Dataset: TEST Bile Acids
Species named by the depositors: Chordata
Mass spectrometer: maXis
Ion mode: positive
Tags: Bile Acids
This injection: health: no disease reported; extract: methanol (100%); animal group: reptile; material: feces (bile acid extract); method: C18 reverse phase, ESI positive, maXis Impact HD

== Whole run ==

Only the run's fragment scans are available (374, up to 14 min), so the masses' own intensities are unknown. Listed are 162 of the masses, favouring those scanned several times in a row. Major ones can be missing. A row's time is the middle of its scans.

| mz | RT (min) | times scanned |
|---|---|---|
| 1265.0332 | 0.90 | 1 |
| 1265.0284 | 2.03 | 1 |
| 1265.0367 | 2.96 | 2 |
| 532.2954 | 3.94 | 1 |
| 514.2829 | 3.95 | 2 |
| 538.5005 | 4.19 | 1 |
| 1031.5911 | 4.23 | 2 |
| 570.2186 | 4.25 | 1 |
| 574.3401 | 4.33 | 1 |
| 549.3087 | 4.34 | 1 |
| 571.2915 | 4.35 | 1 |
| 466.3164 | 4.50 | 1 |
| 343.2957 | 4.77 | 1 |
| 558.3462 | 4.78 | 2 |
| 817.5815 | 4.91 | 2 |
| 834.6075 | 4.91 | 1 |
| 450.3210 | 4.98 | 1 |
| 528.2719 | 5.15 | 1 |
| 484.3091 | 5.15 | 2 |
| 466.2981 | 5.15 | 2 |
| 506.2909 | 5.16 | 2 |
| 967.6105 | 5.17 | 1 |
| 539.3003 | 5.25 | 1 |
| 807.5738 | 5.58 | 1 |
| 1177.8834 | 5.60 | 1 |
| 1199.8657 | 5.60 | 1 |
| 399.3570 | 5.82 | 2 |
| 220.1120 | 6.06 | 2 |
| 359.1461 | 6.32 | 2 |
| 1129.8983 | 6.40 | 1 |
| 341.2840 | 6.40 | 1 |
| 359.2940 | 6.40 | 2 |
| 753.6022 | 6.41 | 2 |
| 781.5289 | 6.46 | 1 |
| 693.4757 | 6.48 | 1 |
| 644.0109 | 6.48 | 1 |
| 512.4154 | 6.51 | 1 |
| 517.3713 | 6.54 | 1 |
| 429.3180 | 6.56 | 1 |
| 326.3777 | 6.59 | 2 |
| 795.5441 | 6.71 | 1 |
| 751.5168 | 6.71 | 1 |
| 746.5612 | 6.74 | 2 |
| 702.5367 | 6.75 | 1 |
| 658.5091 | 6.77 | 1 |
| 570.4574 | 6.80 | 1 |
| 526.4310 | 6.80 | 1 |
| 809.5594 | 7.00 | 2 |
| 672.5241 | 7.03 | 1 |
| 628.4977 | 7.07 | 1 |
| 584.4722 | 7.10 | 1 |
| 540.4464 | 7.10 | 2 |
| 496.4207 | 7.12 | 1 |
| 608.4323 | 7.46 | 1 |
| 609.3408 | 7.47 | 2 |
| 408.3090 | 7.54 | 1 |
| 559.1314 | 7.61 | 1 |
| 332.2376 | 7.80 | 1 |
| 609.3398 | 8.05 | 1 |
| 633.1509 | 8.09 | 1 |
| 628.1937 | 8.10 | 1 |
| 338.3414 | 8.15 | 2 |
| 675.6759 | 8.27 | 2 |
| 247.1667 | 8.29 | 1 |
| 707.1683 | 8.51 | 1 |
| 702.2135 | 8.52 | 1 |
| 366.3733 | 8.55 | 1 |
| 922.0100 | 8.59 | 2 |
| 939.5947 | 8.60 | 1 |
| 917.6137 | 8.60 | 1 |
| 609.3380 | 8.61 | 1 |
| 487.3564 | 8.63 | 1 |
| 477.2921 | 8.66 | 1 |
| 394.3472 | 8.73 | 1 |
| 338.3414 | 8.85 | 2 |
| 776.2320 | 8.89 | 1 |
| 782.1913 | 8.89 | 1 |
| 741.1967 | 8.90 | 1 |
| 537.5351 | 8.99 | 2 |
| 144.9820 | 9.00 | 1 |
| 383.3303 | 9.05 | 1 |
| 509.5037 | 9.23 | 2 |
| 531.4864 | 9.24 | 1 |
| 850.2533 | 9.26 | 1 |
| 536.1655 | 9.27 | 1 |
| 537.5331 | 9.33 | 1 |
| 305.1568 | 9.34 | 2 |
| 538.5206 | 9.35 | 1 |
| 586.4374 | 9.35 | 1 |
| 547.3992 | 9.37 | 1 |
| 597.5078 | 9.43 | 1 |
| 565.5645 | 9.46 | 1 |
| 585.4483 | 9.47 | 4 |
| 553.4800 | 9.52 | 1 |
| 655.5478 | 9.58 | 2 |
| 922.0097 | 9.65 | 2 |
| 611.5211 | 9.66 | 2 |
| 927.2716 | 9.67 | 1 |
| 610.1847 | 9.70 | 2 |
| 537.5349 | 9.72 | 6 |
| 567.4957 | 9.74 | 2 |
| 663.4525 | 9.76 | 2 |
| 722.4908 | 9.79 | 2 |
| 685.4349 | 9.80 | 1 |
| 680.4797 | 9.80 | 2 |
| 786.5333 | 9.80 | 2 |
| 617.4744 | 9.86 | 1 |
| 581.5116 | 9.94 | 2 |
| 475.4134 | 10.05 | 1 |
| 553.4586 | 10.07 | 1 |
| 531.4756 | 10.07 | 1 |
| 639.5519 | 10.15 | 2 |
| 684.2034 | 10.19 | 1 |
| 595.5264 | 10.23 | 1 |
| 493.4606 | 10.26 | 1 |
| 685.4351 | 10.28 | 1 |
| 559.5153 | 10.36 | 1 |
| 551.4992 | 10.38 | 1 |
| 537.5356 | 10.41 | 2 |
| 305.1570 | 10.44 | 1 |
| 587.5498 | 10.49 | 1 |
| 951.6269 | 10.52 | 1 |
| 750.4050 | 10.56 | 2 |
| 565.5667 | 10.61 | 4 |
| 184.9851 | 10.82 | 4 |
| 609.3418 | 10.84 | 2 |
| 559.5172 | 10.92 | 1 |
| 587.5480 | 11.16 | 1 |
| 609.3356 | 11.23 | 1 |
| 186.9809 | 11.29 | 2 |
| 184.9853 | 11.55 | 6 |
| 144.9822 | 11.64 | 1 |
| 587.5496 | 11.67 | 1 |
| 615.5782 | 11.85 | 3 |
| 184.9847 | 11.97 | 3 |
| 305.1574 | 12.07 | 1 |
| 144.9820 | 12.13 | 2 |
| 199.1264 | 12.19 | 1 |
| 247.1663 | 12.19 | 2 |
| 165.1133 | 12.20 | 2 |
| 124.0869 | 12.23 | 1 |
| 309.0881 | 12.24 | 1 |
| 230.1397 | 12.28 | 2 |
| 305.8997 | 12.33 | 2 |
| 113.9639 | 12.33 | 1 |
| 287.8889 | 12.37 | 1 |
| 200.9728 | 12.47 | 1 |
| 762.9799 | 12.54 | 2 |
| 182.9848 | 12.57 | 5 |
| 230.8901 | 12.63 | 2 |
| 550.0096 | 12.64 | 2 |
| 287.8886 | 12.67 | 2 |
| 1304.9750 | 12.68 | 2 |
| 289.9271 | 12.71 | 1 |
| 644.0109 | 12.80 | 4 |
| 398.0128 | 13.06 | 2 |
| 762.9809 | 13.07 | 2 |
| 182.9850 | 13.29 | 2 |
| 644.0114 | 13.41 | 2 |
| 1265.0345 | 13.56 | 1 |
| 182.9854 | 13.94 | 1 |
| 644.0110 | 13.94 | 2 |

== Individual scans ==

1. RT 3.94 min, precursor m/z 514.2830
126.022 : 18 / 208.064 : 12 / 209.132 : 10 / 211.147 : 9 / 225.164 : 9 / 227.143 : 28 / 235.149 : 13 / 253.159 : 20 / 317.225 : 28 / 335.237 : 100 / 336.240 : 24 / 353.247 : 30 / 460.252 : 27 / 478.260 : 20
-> [M+H]+ of C26H43NO7S, probably 7-oxo-taurodeoxycholate, CC(CCC(=O)NCCS(=O)(=O)O)C1CCC2C3C(=O)CC4CC(O)CCC4(C)C3CC(O)C12C. Likely class: Steroids and steroid derivatives.
Peak formulas, by exact mass: 126.022: C2H8NO3S+; 208.064: C7H14NO4S+ (piece *C(C)CCC(=O)NCCS(=O)(=O)O); 209.132: C16H17+; 211.147: C16H19+; 225.164: C17H21+; 227.143: C16H19O+; 235.149: C18H19+; 253.159: C18H21O+; 317.225: C24H29+; 335.237: C24H31O+; 353.247: C24H33O2+; 460.252: C26H38NO4S+ (loss of 3 H2O)
Candidates for C26H43NO7S [M+H]+, with the chance of each: 0.70 7-oxo-taurodeoxycholate, CC(CCC(=O)NCCS(=O)(=O)O)C1CCC2C3C(=O)CC4CC(O)CCC4(C)C3CC(O)C12C; 0.30 other

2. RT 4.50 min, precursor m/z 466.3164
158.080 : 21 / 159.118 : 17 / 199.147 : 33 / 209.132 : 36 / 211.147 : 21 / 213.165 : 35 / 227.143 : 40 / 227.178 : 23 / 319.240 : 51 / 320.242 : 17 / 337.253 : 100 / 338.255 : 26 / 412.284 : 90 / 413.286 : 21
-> [M+H]+ of C26H43NO6, probably glycocholic acid, CC(CCC(=O)NCC(=O)O)C1CCC2C3C(O)CC4CC(O)CCC4(C)C3CC(O)C12C. Likely class: Steroids and steroid derivatives.
Peak formulas, by exact mass: 158.080: C7H12NO3+ (piece *C(C)CCC(=O)NCC(=O)O); 199.147: C15H19+; 209.132: C16H17+; 213.165: C16H21+; 227.143: C16H19O+; 337.253: C24H33O+; 412.284: C26H38NO3+ (loss of 3 H2O)
Candidates for C26H43NO6 [M+H]+, with the chance of each: 0.88 glycocholic acid, CC(CCC(=O)NCC(=O)O)C1CCC2C3C(O)CC4CC(O)CCC4(C)C3CC(O)C12C; 0.12 other

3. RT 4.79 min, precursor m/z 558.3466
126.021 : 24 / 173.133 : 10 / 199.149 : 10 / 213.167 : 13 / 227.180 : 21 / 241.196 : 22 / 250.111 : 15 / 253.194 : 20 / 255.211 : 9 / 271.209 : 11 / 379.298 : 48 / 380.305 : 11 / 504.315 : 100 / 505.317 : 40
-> [M+H]+ of C29H51NO7S; a weak lead is CC(CCCC(C)C1CCC2C3C(O)CC4CC(O)CCC4(C)C3CC(O)C12C)C(=O)NCCS(=O)(=O)O or something close to it. Likely class: Steroids and steroid derivatives.
Peak formulas, by exact mass: 173.133: C13H17+; 199.149: C15H19+; 213.167: C13H25S+; 227.180: C17H23+; 250.111: C10H20NO4S+; 253.194: C19H25+; 255.211: C19H27+; 271.209: C16H31OS+; 504.315: C29H46NO4S+ (loss of 3 H2O)
Candidates for C29H51NO7S [M+H]+, with the chance of each: 0.27 CC(CCCC(C)C1CCC2C3C(O)CC4CC(O)CCC4(C)C3CC(O)C12C)C(=O)NCCS(=O)(=O)O; 0.06 CC(CCCC(C)C1C(O)CC2C3C(O)CC4CC(O)CCC4(C)C3CCC21C)C(=O)NCCS(=O)(=O)O (in silico); 0.05 CC(CCCC(C)C1CCC2C3C(O)CC4CC(O)CC(O)C4(C)C3CCC12C)C(=O)NCCS(=O)(=O)O; 0.62 other

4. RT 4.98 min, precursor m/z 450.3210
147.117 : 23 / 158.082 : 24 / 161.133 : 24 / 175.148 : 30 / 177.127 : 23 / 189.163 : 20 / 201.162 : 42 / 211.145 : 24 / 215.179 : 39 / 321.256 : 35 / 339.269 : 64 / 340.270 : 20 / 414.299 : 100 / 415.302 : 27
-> [M+H]+ of C26H43NO5, probably Glycoursodeoxycholic acid, CC(CCC(=O)NCC(=O)O)C1CCC2C3C(O)CC4CC(O)CCC4(C)C3CCC12C. Likely class: Steroids and steroid derivatives.
Peak formulas, by exact mass: 147.117: C11H15+; 158.082: C7H12NO3+ (piece *C(C)CCC(=O)NCC(=O)O); 161.133: C12H17+; 175.148: C13H19+; 177.127: C12H17O+; 189.163: C14H21+; 215.179: C16H23+; 339.269: C24H35O+; 414.299: C26H40NO3+ (loss of 2 H2O)
Candidates for C26H43NO5 [M+H]+, with the chance of each: 0.82 Glycoursodeoxycholic acid, CC(CCC(=O)NCC(=O)O)C1CCC2C3C(O)CC4CC(O)CCC4(C)C3CCC12C; 0.03 glycodeoxycholic acid, CC(CCC(=O)NCC(=O)O)C1CCC2C3CCC4CC(O)CCC4(C)C3CC(O)C12C; 0.15 other

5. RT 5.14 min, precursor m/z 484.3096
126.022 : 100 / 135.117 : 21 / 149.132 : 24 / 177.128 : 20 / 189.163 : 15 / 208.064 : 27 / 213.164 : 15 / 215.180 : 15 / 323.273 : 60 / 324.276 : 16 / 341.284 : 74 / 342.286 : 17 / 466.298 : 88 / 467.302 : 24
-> Taurolithocholic acid, C26H45NO5S, [M+H]+, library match (level 2). SMILES CC(CCC(=O)NCCS(=O)(=O)O)C1CCC2C3CCC4CC(O)CCC4(C)C3CCC12C No standard was run, so an isomer is possible. (Lipids and lipid-like molecules / Steroids and steroid derivatives).
Peak formulas, by exact mass: 126.022: C2H8NO3S+; 135.117: C10H15+; 149.132: C11H17+; 177.128: C12H17O+; 189.163: C14H21+; 208.064: C7H14NO4S+ (piece *C(C)CCC(=O)NCCS(=O)(=O)O); 213.164: C16H21+; 215.180: C16H23+; 323.273: C24H35+; 341.284: C24H37O+; 466.298: C26H44NO4S+ (loss of H2O)

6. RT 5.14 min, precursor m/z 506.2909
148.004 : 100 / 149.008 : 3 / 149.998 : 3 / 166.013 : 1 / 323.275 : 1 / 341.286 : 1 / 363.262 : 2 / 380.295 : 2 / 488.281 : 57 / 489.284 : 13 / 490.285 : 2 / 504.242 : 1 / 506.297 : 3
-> Comes out with scan 5, and together they fit one molecule, C26H45NO5S, as [M+H]+ there and [M+Na]+ here. So this ion is probably C26H45NNaO5S+.
Peak formulas, by exact mass: 488.281: C26H43NNaO4S+ (loss of H2O)
Candidates for C26H45NO5S [M+Na]+, with the chance of each: 0.08 CC(CCC(=O)NCCS(=O)(=O)O)C1CCC2C3C(O)CC4CCCCC4(C)C3CCC12C; 0.04 CC(CCC(=O)NCCS(=O)(=O)O)C1CCC2C3CCC4CC(O)CCC4(C)C3CC(C)C12; 0.88 other

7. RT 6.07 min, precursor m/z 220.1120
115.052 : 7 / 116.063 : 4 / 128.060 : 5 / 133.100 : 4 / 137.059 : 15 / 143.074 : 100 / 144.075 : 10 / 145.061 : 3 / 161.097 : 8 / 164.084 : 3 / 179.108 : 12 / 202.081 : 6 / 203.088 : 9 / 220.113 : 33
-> Ion C16H14N+, likely [M+H]+ of C16H13N; structure open. The call may need more than this one scan.
Peak formulas, by exact mass: 143.074: C10H9N+•; 220.113: C16H14N+ precursor
Candidates for C16H13N [M+H]+, with the chance of each: 0.42 N-Phenyl-1-naphthylamine, c1ccc(Nc2cccc3ccccc23)cc1; 0.20 N-Phenyl-2-naphthylamine, c1ccc(Nc2ccc3ccccc3c2)cc1; 0.03 C1=CC(=CNc2ccc3ccccc3c2)C=C1; 0.35 other

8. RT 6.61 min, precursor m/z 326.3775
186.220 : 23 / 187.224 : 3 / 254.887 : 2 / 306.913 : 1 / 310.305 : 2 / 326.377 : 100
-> [M]+ of C22H48N; a weak lead is Didecyl-dimethylammonium, CCCCCCCCCC[N+](C)(C)CCCCCCCCCC or something close to it.

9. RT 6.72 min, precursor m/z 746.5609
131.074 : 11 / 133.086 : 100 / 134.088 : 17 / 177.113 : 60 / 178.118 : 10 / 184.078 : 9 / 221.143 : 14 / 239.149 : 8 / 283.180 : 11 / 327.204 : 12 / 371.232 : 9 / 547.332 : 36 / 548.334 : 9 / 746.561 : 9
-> Ion C37H80NO13+, likely [M+NH4]+ of C37H76O13; structure open. Likely class: Organooxygen compounds.
Peak formulas, by exact mass: 133.086: C6H13O3+; 177.113: C8H17O4+; 239.149: C10H23O6+; 327.204: C17H29NO5+•; 547.332: C24H51O13+; 746.561: C37H80NO13+ precursor
Candidates for C37H76O13 [M+NH4]+, with the chance of each: 0.09 CCCCCCCCCCCCCOCCOCCOCCOCCOCCOCCOCCOCCOCCOCCOCCOCCO; 0.06 CCCCCCCCCCCC(C)OCCOCCOCCOCCOCCOCCOCCOCCOCCOCCOCCOCCO (in silico); 0.85 other

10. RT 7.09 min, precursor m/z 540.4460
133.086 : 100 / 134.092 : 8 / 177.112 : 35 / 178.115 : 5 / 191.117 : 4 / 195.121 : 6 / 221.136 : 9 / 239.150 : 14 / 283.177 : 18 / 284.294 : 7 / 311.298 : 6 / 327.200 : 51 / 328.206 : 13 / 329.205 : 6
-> Ion C28H62NO8+, likely [M+NH4]+ of C28H58O8; structure open. Likely class: Organooxygen compounds.
Peak formulas, by exact mass: 284.294: C18H38NO+
Candidates for C28H58O8 [M+NH4]+, with the chance of each: 0.51 CCCCCCCCCCCCCCOCCOCCOCCOCCOCCOCCOCCO; 0.03 CCCCCCCCCCCCC(C)OCCOCCOCCOCCOCCOCCOCCO (in silico); 0.46 other

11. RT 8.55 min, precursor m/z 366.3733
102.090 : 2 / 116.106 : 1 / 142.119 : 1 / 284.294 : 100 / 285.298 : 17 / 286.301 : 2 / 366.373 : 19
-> [M+H]+ of C24H47NO; a weak lead is N-cyclohexyloctadecanamide, CCCCCCCCCCCCCCCCCC(=O)NC1CCCCC1 or something close to it.
Peak formulas, by exact mass: 284.294: C18H38NO+ (loss of C6H10); 366.373: C24H48NO+ precursor

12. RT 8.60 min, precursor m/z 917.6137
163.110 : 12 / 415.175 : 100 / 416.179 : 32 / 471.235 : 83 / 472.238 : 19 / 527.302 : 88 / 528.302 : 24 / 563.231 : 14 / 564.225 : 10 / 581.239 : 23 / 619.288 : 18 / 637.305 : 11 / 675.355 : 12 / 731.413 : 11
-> [M+H]+ of C56H84O10, probably CC(C)(C)c1cc(CCC(=O)OCC(CO)(COC(=O)CCc2cc(C(C)(C)C)c(O)c(C(C)(C)C)c2)COC(=O)CCc2cc(C(C)(C)C)c(O)c(C(C)(C)C)c2)cc(C(C)(C)C)c1O.
Peak formulas, by exact mass: 415.175: C23H27O7+; 527.302: C31H43O7+; 581.239: C32H37O10+; 619.288: C36H43O9+; 731.413: C44H59O9+
Candidates for C56H84O10 [M+H]+, with the chance of each: 0.70 CC(C)(C)c1cc(CCC(=O)OCC(CO)(COC(=O)CCc2cc(C(C)(C)C)c(O)c(C(C)(C)C)c2)COC(=O)CCc2cc(C(C)(C)C)c(O)c(C(C)(C)C)c2)cc(C(C)(C)C)c1O; 0.30 other

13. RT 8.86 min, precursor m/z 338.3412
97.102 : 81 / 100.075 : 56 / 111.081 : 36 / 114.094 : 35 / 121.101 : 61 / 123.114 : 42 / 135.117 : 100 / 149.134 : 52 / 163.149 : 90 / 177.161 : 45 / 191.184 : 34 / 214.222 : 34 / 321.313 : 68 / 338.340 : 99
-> Tentatively the lipid FA 22:1 amide (C22H43NO, [M+H]+).

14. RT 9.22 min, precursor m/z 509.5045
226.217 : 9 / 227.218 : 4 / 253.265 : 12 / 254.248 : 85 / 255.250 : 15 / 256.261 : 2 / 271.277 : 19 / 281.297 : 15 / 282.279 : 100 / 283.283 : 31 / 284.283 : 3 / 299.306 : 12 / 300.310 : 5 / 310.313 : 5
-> [M+H]+ of C32H64N2O2; a weak lead is N-[2-(tetradecanoylamino)ethyl]hexadecanamide, CCCCCCCCCCCCCCCC(=O)NCCNC(=O)CCCCCCCCCCCCC or something close to it. Likely class: Fatty Acyls.
Peak formulas, by exact mass: 226.217: C14H28NO+; 253.265: C16H33N2+; 254.248: C16H32NO+; 282.279: C18H36NO+; 299.306: C18H39N2O+

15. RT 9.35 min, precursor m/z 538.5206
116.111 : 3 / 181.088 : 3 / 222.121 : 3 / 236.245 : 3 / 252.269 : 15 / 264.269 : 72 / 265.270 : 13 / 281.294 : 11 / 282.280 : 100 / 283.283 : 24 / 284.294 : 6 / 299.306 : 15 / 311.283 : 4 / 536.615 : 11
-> Lipid: Cer 18:1;O2/16:0 (C34H67NO3, [M+H]+).
Peak formulas, by exact mass: 252.269: C17H34N+; 264.269: C18H34N+; 282.280: C18H36NO+; 284.294: C18H38NO+

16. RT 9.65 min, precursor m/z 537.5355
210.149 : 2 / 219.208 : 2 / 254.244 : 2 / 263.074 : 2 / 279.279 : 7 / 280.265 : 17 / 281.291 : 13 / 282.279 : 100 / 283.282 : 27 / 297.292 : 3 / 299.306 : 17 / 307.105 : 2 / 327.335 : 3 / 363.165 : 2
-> [M+H]+ of C34H68N2O2; a weak lead is N-[2-(hexadecanoylamino)ethyl]hexadecanamide, CCCCCCCCCCCCCCCC(=O)NCCNC(=O)CCCCCCCCCCCCCCC or something close to it. Likely class: Fatty Acyls. A better scan would help confirm this.
Peak formulas, by exact mass: 279.279: C18H35N2+; 282.279: C18H36NO+; 299.306: C18H39N2O+

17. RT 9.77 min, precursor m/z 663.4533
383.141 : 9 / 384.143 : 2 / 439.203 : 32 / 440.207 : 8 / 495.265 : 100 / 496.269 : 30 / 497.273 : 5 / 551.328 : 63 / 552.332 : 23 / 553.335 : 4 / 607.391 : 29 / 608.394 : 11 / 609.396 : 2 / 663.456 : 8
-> [M+H]+ of Tris(2,4-di-tert-butylphenyl)phosphate (C42H63O4P); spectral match. CC(C)(C)c1ccc(OP(=O)(Oc2ccc(C(C)(C)C)cc2C(C)(C)C)Oc2ccc(C(C)(C)C)cc2C(C)(C)C)c(C(C)(C)C)c1. Compound class: Organic phosphoric acids and derivatives.
Peak formulas, by exact mass: 383.141: C22H24O4P+; 439.203: C26H32O4P+; 495.265: C30H40O4P+; 551.328: C34H48O4P+; 607.391: C38H56O4P+ (loss of C4H8); 663.456: C42H64O4P+ precursor

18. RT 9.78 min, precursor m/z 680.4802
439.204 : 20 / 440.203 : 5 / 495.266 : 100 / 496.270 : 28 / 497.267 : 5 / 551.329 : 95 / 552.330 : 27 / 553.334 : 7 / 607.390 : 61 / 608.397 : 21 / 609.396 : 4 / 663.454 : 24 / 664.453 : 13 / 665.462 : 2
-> Elutes with scan 17, and the two masses fit one molecule, C42H63O4P, as [M+H]+ there and [M+NH4]+ here. [M+NH4]+ of C42H63O4P, probably Tris(2,4-di-tert-butylphenyl)phosphate, CC(C)(C)c1ccc(OP(=O)(Oc2ccc(C(C)(C)C)cc2C(C)(C)C)Oc2ccc(C(C)(C)C)cc2C(C)(C)C)c(C(C)(C)C)c1. Likely class: Organic phosphoric acids and derivatives.
Peak formulas, by exact mass: 439.204: C26H32O4P+; 495.266: C30H40O4P+; 551.329: C34H48O4P+; 607.390: C38H56O4P+ (loss of C4H11N); 608.397: C38H57O4P+•; 663.454: C42H64O4P+ (loss of NH3)
Candidates for C42H63O4P [M+NH4]+, with the chance of each: 0.80 Tris(2,4-di-tert-butylphenyl)phosphate, CC(C)(C)c1ccc(OP(=O)(Oc2ccc(C(C)(C)C)cc2C(C)(C)C)Oc2ccc(C(C)(C)C)cc2C(C)(C)C)c(C(C)(C)C)c1; 0.20 other

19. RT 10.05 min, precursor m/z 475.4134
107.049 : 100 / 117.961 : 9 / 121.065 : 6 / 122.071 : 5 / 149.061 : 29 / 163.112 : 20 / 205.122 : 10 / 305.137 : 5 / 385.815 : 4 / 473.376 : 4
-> [M+H]+ of C31H54O3; a weak lead is octadecyl 3-(3-tert-butyl-4-hydroxyphenyl)propanoate, CCCCCCCCCCCCCCCCCCOC(=O)CCc1ccc(O)c(C(C)(C)C)c1 or something close to it. Likely class: Fatty Acyls.
Peak formulas, by exact mass: 107.049: C7H7O+; 121.065: C8H9O+; 163.112: C11H15O+; 205.122: C13H17O2+

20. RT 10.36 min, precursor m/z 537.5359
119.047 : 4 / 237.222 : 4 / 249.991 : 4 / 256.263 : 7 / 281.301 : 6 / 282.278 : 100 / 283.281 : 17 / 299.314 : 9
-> Ion C34H69N2O2+, likely [M+H]+ of C34H68N2O2; structure open. Likely class: Fatty Acyls.
Peak formulas, by exact mass: 237.222: C16H29O+; 256.263: C16H34NO+; 282.278: C18H36NO+
Candidates for C34H68N2O2 [M+H]+, with the chance of each: 0.38 N-[2-(hexadecanoylamino)ethyl]hexadecanamide, CCCCCCCCCCCCCCCC(=O)NCCNC(=O)CCCCCCCCCCCCCCC; 0.62 other

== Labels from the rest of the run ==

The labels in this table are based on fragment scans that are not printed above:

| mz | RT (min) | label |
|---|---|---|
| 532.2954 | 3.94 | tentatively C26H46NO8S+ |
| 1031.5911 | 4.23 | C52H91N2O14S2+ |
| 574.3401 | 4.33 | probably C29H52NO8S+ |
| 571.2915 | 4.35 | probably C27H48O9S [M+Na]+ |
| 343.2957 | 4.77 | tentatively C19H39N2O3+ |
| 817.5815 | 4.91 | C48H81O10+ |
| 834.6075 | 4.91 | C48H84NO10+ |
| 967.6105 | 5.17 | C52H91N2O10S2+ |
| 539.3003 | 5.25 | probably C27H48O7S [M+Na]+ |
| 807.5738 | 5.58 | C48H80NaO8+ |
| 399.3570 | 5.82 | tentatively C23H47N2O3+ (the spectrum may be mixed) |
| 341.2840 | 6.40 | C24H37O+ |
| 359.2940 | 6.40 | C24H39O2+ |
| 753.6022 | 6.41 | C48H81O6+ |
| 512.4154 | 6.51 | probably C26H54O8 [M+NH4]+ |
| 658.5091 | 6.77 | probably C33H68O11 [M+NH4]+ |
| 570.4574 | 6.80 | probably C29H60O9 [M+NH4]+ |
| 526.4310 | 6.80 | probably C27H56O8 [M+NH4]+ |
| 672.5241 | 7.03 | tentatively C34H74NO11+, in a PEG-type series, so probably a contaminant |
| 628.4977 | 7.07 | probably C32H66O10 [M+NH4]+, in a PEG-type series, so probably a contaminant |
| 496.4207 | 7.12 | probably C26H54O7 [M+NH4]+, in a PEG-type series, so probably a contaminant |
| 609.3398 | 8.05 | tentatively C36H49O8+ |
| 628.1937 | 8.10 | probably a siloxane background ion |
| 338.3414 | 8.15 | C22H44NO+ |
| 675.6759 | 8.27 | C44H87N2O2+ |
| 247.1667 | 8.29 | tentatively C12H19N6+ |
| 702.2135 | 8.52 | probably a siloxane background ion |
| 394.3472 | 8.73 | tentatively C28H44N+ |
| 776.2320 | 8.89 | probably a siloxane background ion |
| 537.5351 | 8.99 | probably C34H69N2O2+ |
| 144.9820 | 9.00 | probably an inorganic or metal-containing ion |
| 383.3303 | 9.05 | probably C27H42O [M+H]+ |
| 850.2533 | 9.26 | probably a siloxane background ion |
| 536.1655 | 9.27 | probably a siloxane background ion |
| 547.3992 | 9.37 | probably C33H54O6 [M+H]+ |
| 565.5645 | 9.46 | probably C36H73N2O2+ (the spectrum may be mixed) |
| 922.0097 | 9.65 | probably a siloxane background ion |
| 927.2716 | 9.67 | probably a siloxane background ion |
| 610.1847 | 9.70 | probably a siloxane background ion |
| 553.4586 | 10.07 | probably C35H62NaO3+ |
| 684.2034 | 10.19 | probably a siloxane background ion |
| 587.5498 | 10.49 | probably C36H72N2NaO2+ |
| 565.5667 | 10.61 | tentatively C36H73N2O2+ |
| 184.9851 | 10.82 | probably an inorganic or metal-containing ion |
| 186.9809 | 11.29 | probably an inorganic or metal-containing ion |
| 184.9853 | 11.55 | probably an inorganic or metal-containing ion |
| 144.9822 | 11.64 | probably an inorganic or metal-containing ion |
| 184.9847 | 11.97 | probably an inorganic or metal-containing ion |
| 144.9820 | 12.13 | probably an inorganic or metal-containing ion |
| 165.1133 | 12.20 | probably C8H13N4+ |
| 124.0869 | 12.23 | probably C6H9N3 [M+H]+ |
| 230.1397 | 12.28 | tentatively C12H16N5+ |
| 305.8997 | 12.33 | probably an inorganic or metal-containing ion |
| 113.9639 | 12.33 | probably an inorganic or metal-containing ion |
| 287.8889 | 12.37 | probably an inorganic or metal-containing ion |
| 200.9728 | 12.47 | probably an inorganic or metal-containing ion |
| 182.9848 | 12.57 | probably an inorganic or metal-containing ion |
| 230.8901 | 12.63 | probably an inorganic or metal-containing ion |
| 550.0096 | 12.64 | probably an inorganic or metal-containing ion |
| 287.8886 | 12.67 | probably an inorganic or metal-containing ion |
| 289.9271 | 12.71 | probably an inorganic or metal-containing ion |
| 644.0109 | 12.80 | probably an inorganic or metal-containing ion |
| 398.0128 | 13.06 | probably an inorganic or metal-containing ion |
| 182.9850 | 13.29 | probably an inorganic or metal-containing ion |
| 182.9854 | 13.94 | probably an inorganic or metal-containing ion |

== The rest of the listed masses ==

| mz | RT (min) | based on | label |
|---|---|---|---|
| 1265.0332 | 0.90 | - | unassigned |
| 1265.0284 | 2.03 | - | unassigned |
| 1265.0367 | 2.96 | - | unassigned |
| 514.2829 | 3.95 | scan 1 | likely 7-oxo-taurodeoxycholate, C26H43NO7S [M+H]+ |
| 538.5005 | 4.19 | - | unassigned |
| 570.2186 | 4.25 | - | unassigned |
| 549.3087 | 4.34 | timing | probably [M+H]+ of the molecule that gives 571.2915 (C27H48O9S) |
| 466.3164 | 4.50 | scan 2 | likely glycocholic acid, C26H43NO6 [M+H]+ |
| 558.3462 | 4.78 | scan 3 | tentatively CC(CCCC(C)C1CCC2C3C(O)CC4CC(O)CCC4(C)C3CC(O)C12C)C(=O)NCCS(=O)(=O)O or an isomer, C29H51NO7S [M+H]+ |
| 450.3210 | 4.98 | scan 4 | likely Glycoursodeoxycholic acid, C26H43NO5 [M+H]+ |
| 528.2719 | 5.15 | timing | probably [M+2Na-H]+ of the molecule that gives 484.3091 (putatively Taurolithocholic acid) |
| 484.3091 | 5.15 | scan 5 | putatively Taurolithocholic acid, C26H45NO5S [M+H]+ |
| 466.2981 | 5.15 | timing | probably [M+H-H2O]+ of the molecule that gives 484.3091 (putatively Taurolithocholic acid) |
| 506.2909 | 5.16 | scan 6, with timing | probably [M+Na]+ of the molecule that gives 484.3091 (putatively Taurolithocholic acid) |
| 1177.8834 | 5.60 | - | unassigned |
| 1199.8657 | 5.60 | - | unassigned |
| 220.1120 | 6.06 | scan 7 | probably C16H13N [M+H]+ |
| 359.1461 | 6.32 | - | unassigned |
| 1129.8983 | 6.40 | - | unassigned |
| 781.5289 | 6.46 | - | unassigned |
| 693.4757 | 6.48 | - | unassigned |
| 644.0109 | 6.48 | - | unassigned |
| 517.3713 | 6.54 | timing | probably [M+Na]+ of the molecule that gives 512.4154 (C26H54O8) |
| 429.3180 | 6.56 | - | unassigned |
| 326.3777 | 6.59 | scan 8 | tentatively Didecyl-dimethylammonium or an isomer, C22H48N [M]+, usually a lab contaminant |
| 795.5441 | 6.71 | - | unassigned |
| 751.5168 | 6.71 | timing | probably [M+Na]+ of the molecule that gives 746.5612 (C37H76O13) |
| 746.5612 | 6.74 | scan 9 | probably C37H76O13 [M+NH4]+ |
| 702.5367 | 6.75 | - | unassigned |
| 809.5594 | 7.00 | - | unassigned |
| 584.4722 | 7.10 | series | likely an ethoxylated polymer, in a series 44.026 Da apart in neutral mass |
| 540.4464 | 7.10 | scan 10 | probably C28H58O8 [M+NH4]+, in a PEG-type series, so probably a contaminant |
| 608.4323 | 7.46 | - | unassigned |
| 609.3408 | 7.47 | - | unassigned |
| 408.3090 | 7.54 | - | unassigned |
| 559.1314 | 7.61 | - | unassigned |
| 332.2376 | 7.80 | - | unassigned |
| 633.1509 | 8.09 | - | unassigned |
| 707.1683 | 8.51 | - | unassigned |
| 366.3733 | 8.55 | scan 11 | tentatively N-cyclohexyloctadecanamide or an isomer, C24H47NO [M+H]+, usually a lab contaminant |
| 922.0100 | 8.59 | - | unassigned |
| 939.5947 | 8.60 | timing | probably [M+Na]+ of the molecule that gives 917.6137 (C56H84O10), usually a lab contaminant |
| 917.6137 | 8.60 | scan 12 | likely CC(C)(C)c1cc(CCC(=O)OCC(CO)(COC(=O)CCc2cc(C(C)(C)C)c(O)c(C(C)(C)C)c2)COC(=O)CCc2cc(C(C)(C)C)c(O)c(C(C)(C)C)c2)cc(C(C)(C)C)c1O, C56H84O10 [M+H]+, usually a lab contaminant |
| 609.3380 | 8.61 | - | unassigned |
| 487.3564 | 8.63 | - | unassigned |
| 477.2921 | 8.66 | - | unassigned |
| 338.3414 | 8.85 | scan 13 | tentatively FA 22:1 amide, C22H43NO [M+H]+, usually a lab contaminant |
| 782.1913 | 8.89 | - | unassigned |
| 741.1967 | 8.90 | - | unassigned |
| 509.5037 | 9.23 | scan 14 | tentatively N-[2-(tetradecanoylamino)ethyl]hexadecanamide or an isomer, C32H64N2O2 [M+H]+, usually a lab contaminant |
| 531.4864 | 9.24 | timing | probably [M+Na]+ of the molecule that gives 509.5037 (C32H64N2O2), usually a lab contaminant |
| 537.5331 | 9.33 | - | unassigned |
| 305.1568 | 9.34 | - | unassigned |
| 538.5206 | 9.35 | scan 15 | Cer 18:1;O2/16:0, C34H67NO3 [M+H]+ |
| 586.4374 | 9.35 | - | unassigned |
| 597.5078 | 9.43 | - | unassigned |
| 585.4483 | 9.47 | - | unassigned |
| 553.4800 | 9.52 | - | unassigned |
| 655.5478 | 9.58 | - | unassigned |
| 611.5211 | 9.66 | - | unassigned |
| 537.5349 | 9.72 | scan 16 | tentatively N-[2-(hexadecanoylamino)ethyl]hexadecanamide or an isomer, C34H68N2O2 [M+H]+, usually a lab contaminant |
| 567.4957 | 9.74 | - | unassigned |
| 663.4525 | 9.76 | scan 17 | putatively Tris(2,4-di-tert-butylphenyl)phosphate, C42H63O4P [M+H]+, usually a lab contaminant |
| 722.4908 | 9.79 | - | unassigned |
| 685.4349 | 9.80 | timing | probably [M+Na]+ of the molecule that gives 663.4525 (putatively Tris(2,4-di-tert-butylphenyl)phosphate), usually a lab contaminant |
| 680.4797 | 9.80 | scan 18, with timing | probably [M+NH4]+ of the molecule that gives 663.4525 (putatively Tris(2,4-di-tert-butylphenyl)phosphate), usually a lab contaminant |
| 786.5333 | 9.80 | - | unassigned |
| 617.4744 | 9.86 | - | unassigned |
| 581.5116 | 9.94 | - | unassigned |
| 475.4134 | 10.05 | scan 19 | tentatively octadecyl 3-(3-tert-butyl-4-hydroxyphenyl)propanoate or an isomer, C31H54O3 [M+H]+, usually a lab contaminant |
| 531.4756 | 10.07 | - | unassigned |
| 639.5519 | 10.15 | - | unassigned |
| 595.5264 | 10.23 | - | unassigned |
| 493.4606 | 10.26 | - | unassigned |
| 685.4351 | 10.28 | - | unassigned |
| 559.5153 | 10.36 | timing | probably [M+Na]+ of the molecule that gives 537.5356 (C34H68N2O2) |
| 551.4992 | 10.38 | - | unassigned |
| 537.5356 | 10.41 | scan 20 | probably C34H68N2O2 [M+H]+ |
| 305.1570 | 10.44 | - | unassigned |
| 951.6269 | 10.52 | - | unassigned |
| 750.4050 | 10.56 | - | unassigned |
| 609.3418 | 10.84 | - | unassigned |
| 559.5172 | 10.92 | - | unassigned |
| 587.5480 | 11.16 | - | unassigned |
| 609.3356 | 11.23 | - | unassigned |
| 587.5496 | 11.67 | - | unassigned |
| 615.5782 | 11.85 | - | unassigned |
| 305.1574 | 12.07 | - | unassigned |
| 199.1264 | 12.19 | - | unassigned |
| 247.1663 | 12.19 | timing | probably [2M+H]+ of the molecule that gives 124.0869 (C6H9N3) |
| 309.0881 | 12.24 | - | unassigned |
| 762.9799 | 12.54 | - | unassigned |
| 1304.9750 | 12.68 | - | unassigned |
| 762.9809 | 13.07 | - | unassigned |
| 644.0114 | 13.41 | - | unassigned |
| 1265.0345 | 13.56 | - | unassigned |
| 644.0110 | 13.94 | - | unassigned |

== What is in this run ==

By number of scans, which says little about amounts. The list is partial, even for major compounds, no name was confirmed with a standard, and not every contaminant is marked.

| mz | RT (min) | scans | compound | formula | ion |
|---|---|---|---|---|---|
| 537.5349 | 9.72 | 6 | tentatively N-[2-(hexadecanoylamino)ethyl]hexadecanamide or an isomer, usually a lab contaminant | C34H68N2O2 | [M+H]+ |
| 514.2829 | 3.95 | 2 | likely 7-oxo-taurodeoxycholate | C26H43NO7S | [M+H]+ |
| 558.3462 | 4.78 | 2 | tentatively CC(CCCC(C)C1CCC2C3C(O)CC4CC(O)CCC4(C)C3CC(O)C12C)C(=O)NCCS(=O)(=O)O or an isomer | C29H51NO7S | [M+H]+ |
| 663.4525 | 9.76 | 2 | putatively Tris(2,4-di-tert-butylphenyl)phosphate, usually a lab contaminant | C42H63O4P | [M+H]+ |
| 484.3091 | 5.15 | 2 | putatively Taurolithocholic acid | C26H45NO5S | [M+H]+ |
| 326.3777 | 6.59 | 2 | tentatively Didecyl-dimethylammonium or an isomer, usually a lab contaminant | C22H48N | [M]+ |
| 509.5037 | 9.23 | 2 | tentatively N-[2-(tetradecanoylamino)ethyl]hexadecanamide or an isomer, usually a lab contaminant | C32H64N2O2 | [M+H]+ |
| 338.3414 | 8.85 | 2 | tentatively FA 22:1 amide, usually a lab contaminant | C22H43NO | [M+H]+ |
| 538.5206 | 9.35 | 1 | Cer 18:1;O2/16:0 | C34H67NO3 | [M+H]+ |
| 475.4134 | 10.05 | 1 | tentatively octadecyl 3-(3-tert-butyl-4-hydroxyphenyl)propanoate or an isomer, usually a lab contaminant | C31H54O3 | [M+H]+ |
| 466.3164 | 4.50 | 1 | likely glycocholic acid | C26H43NO6 | [M+H]+ |
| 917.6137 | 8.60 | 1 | likely CC(C)(C)c1cc(CCC(=O)OCC(CO)(COC(=O)CCc2cc(C(C)(C)C)c(O)c(C(C)(C)C)c2)COC(=O)CCc2cc(C(C)(C)C)c(O)c(C(C)(C)C)c2)cc(C(C)(C)C)c1O, usually a lab contaminant | C56H84O10 | [M+H]+ |
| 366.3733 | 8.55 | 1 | tentatively N-cyclohexyloctadecanamide or an isomer, usually a lab contaminant | C24H47NO | [M+H]+ |
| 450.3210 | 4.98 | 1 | likely Glycoursodeoxycholic acid | C26H43NO5 | [M+H]+ |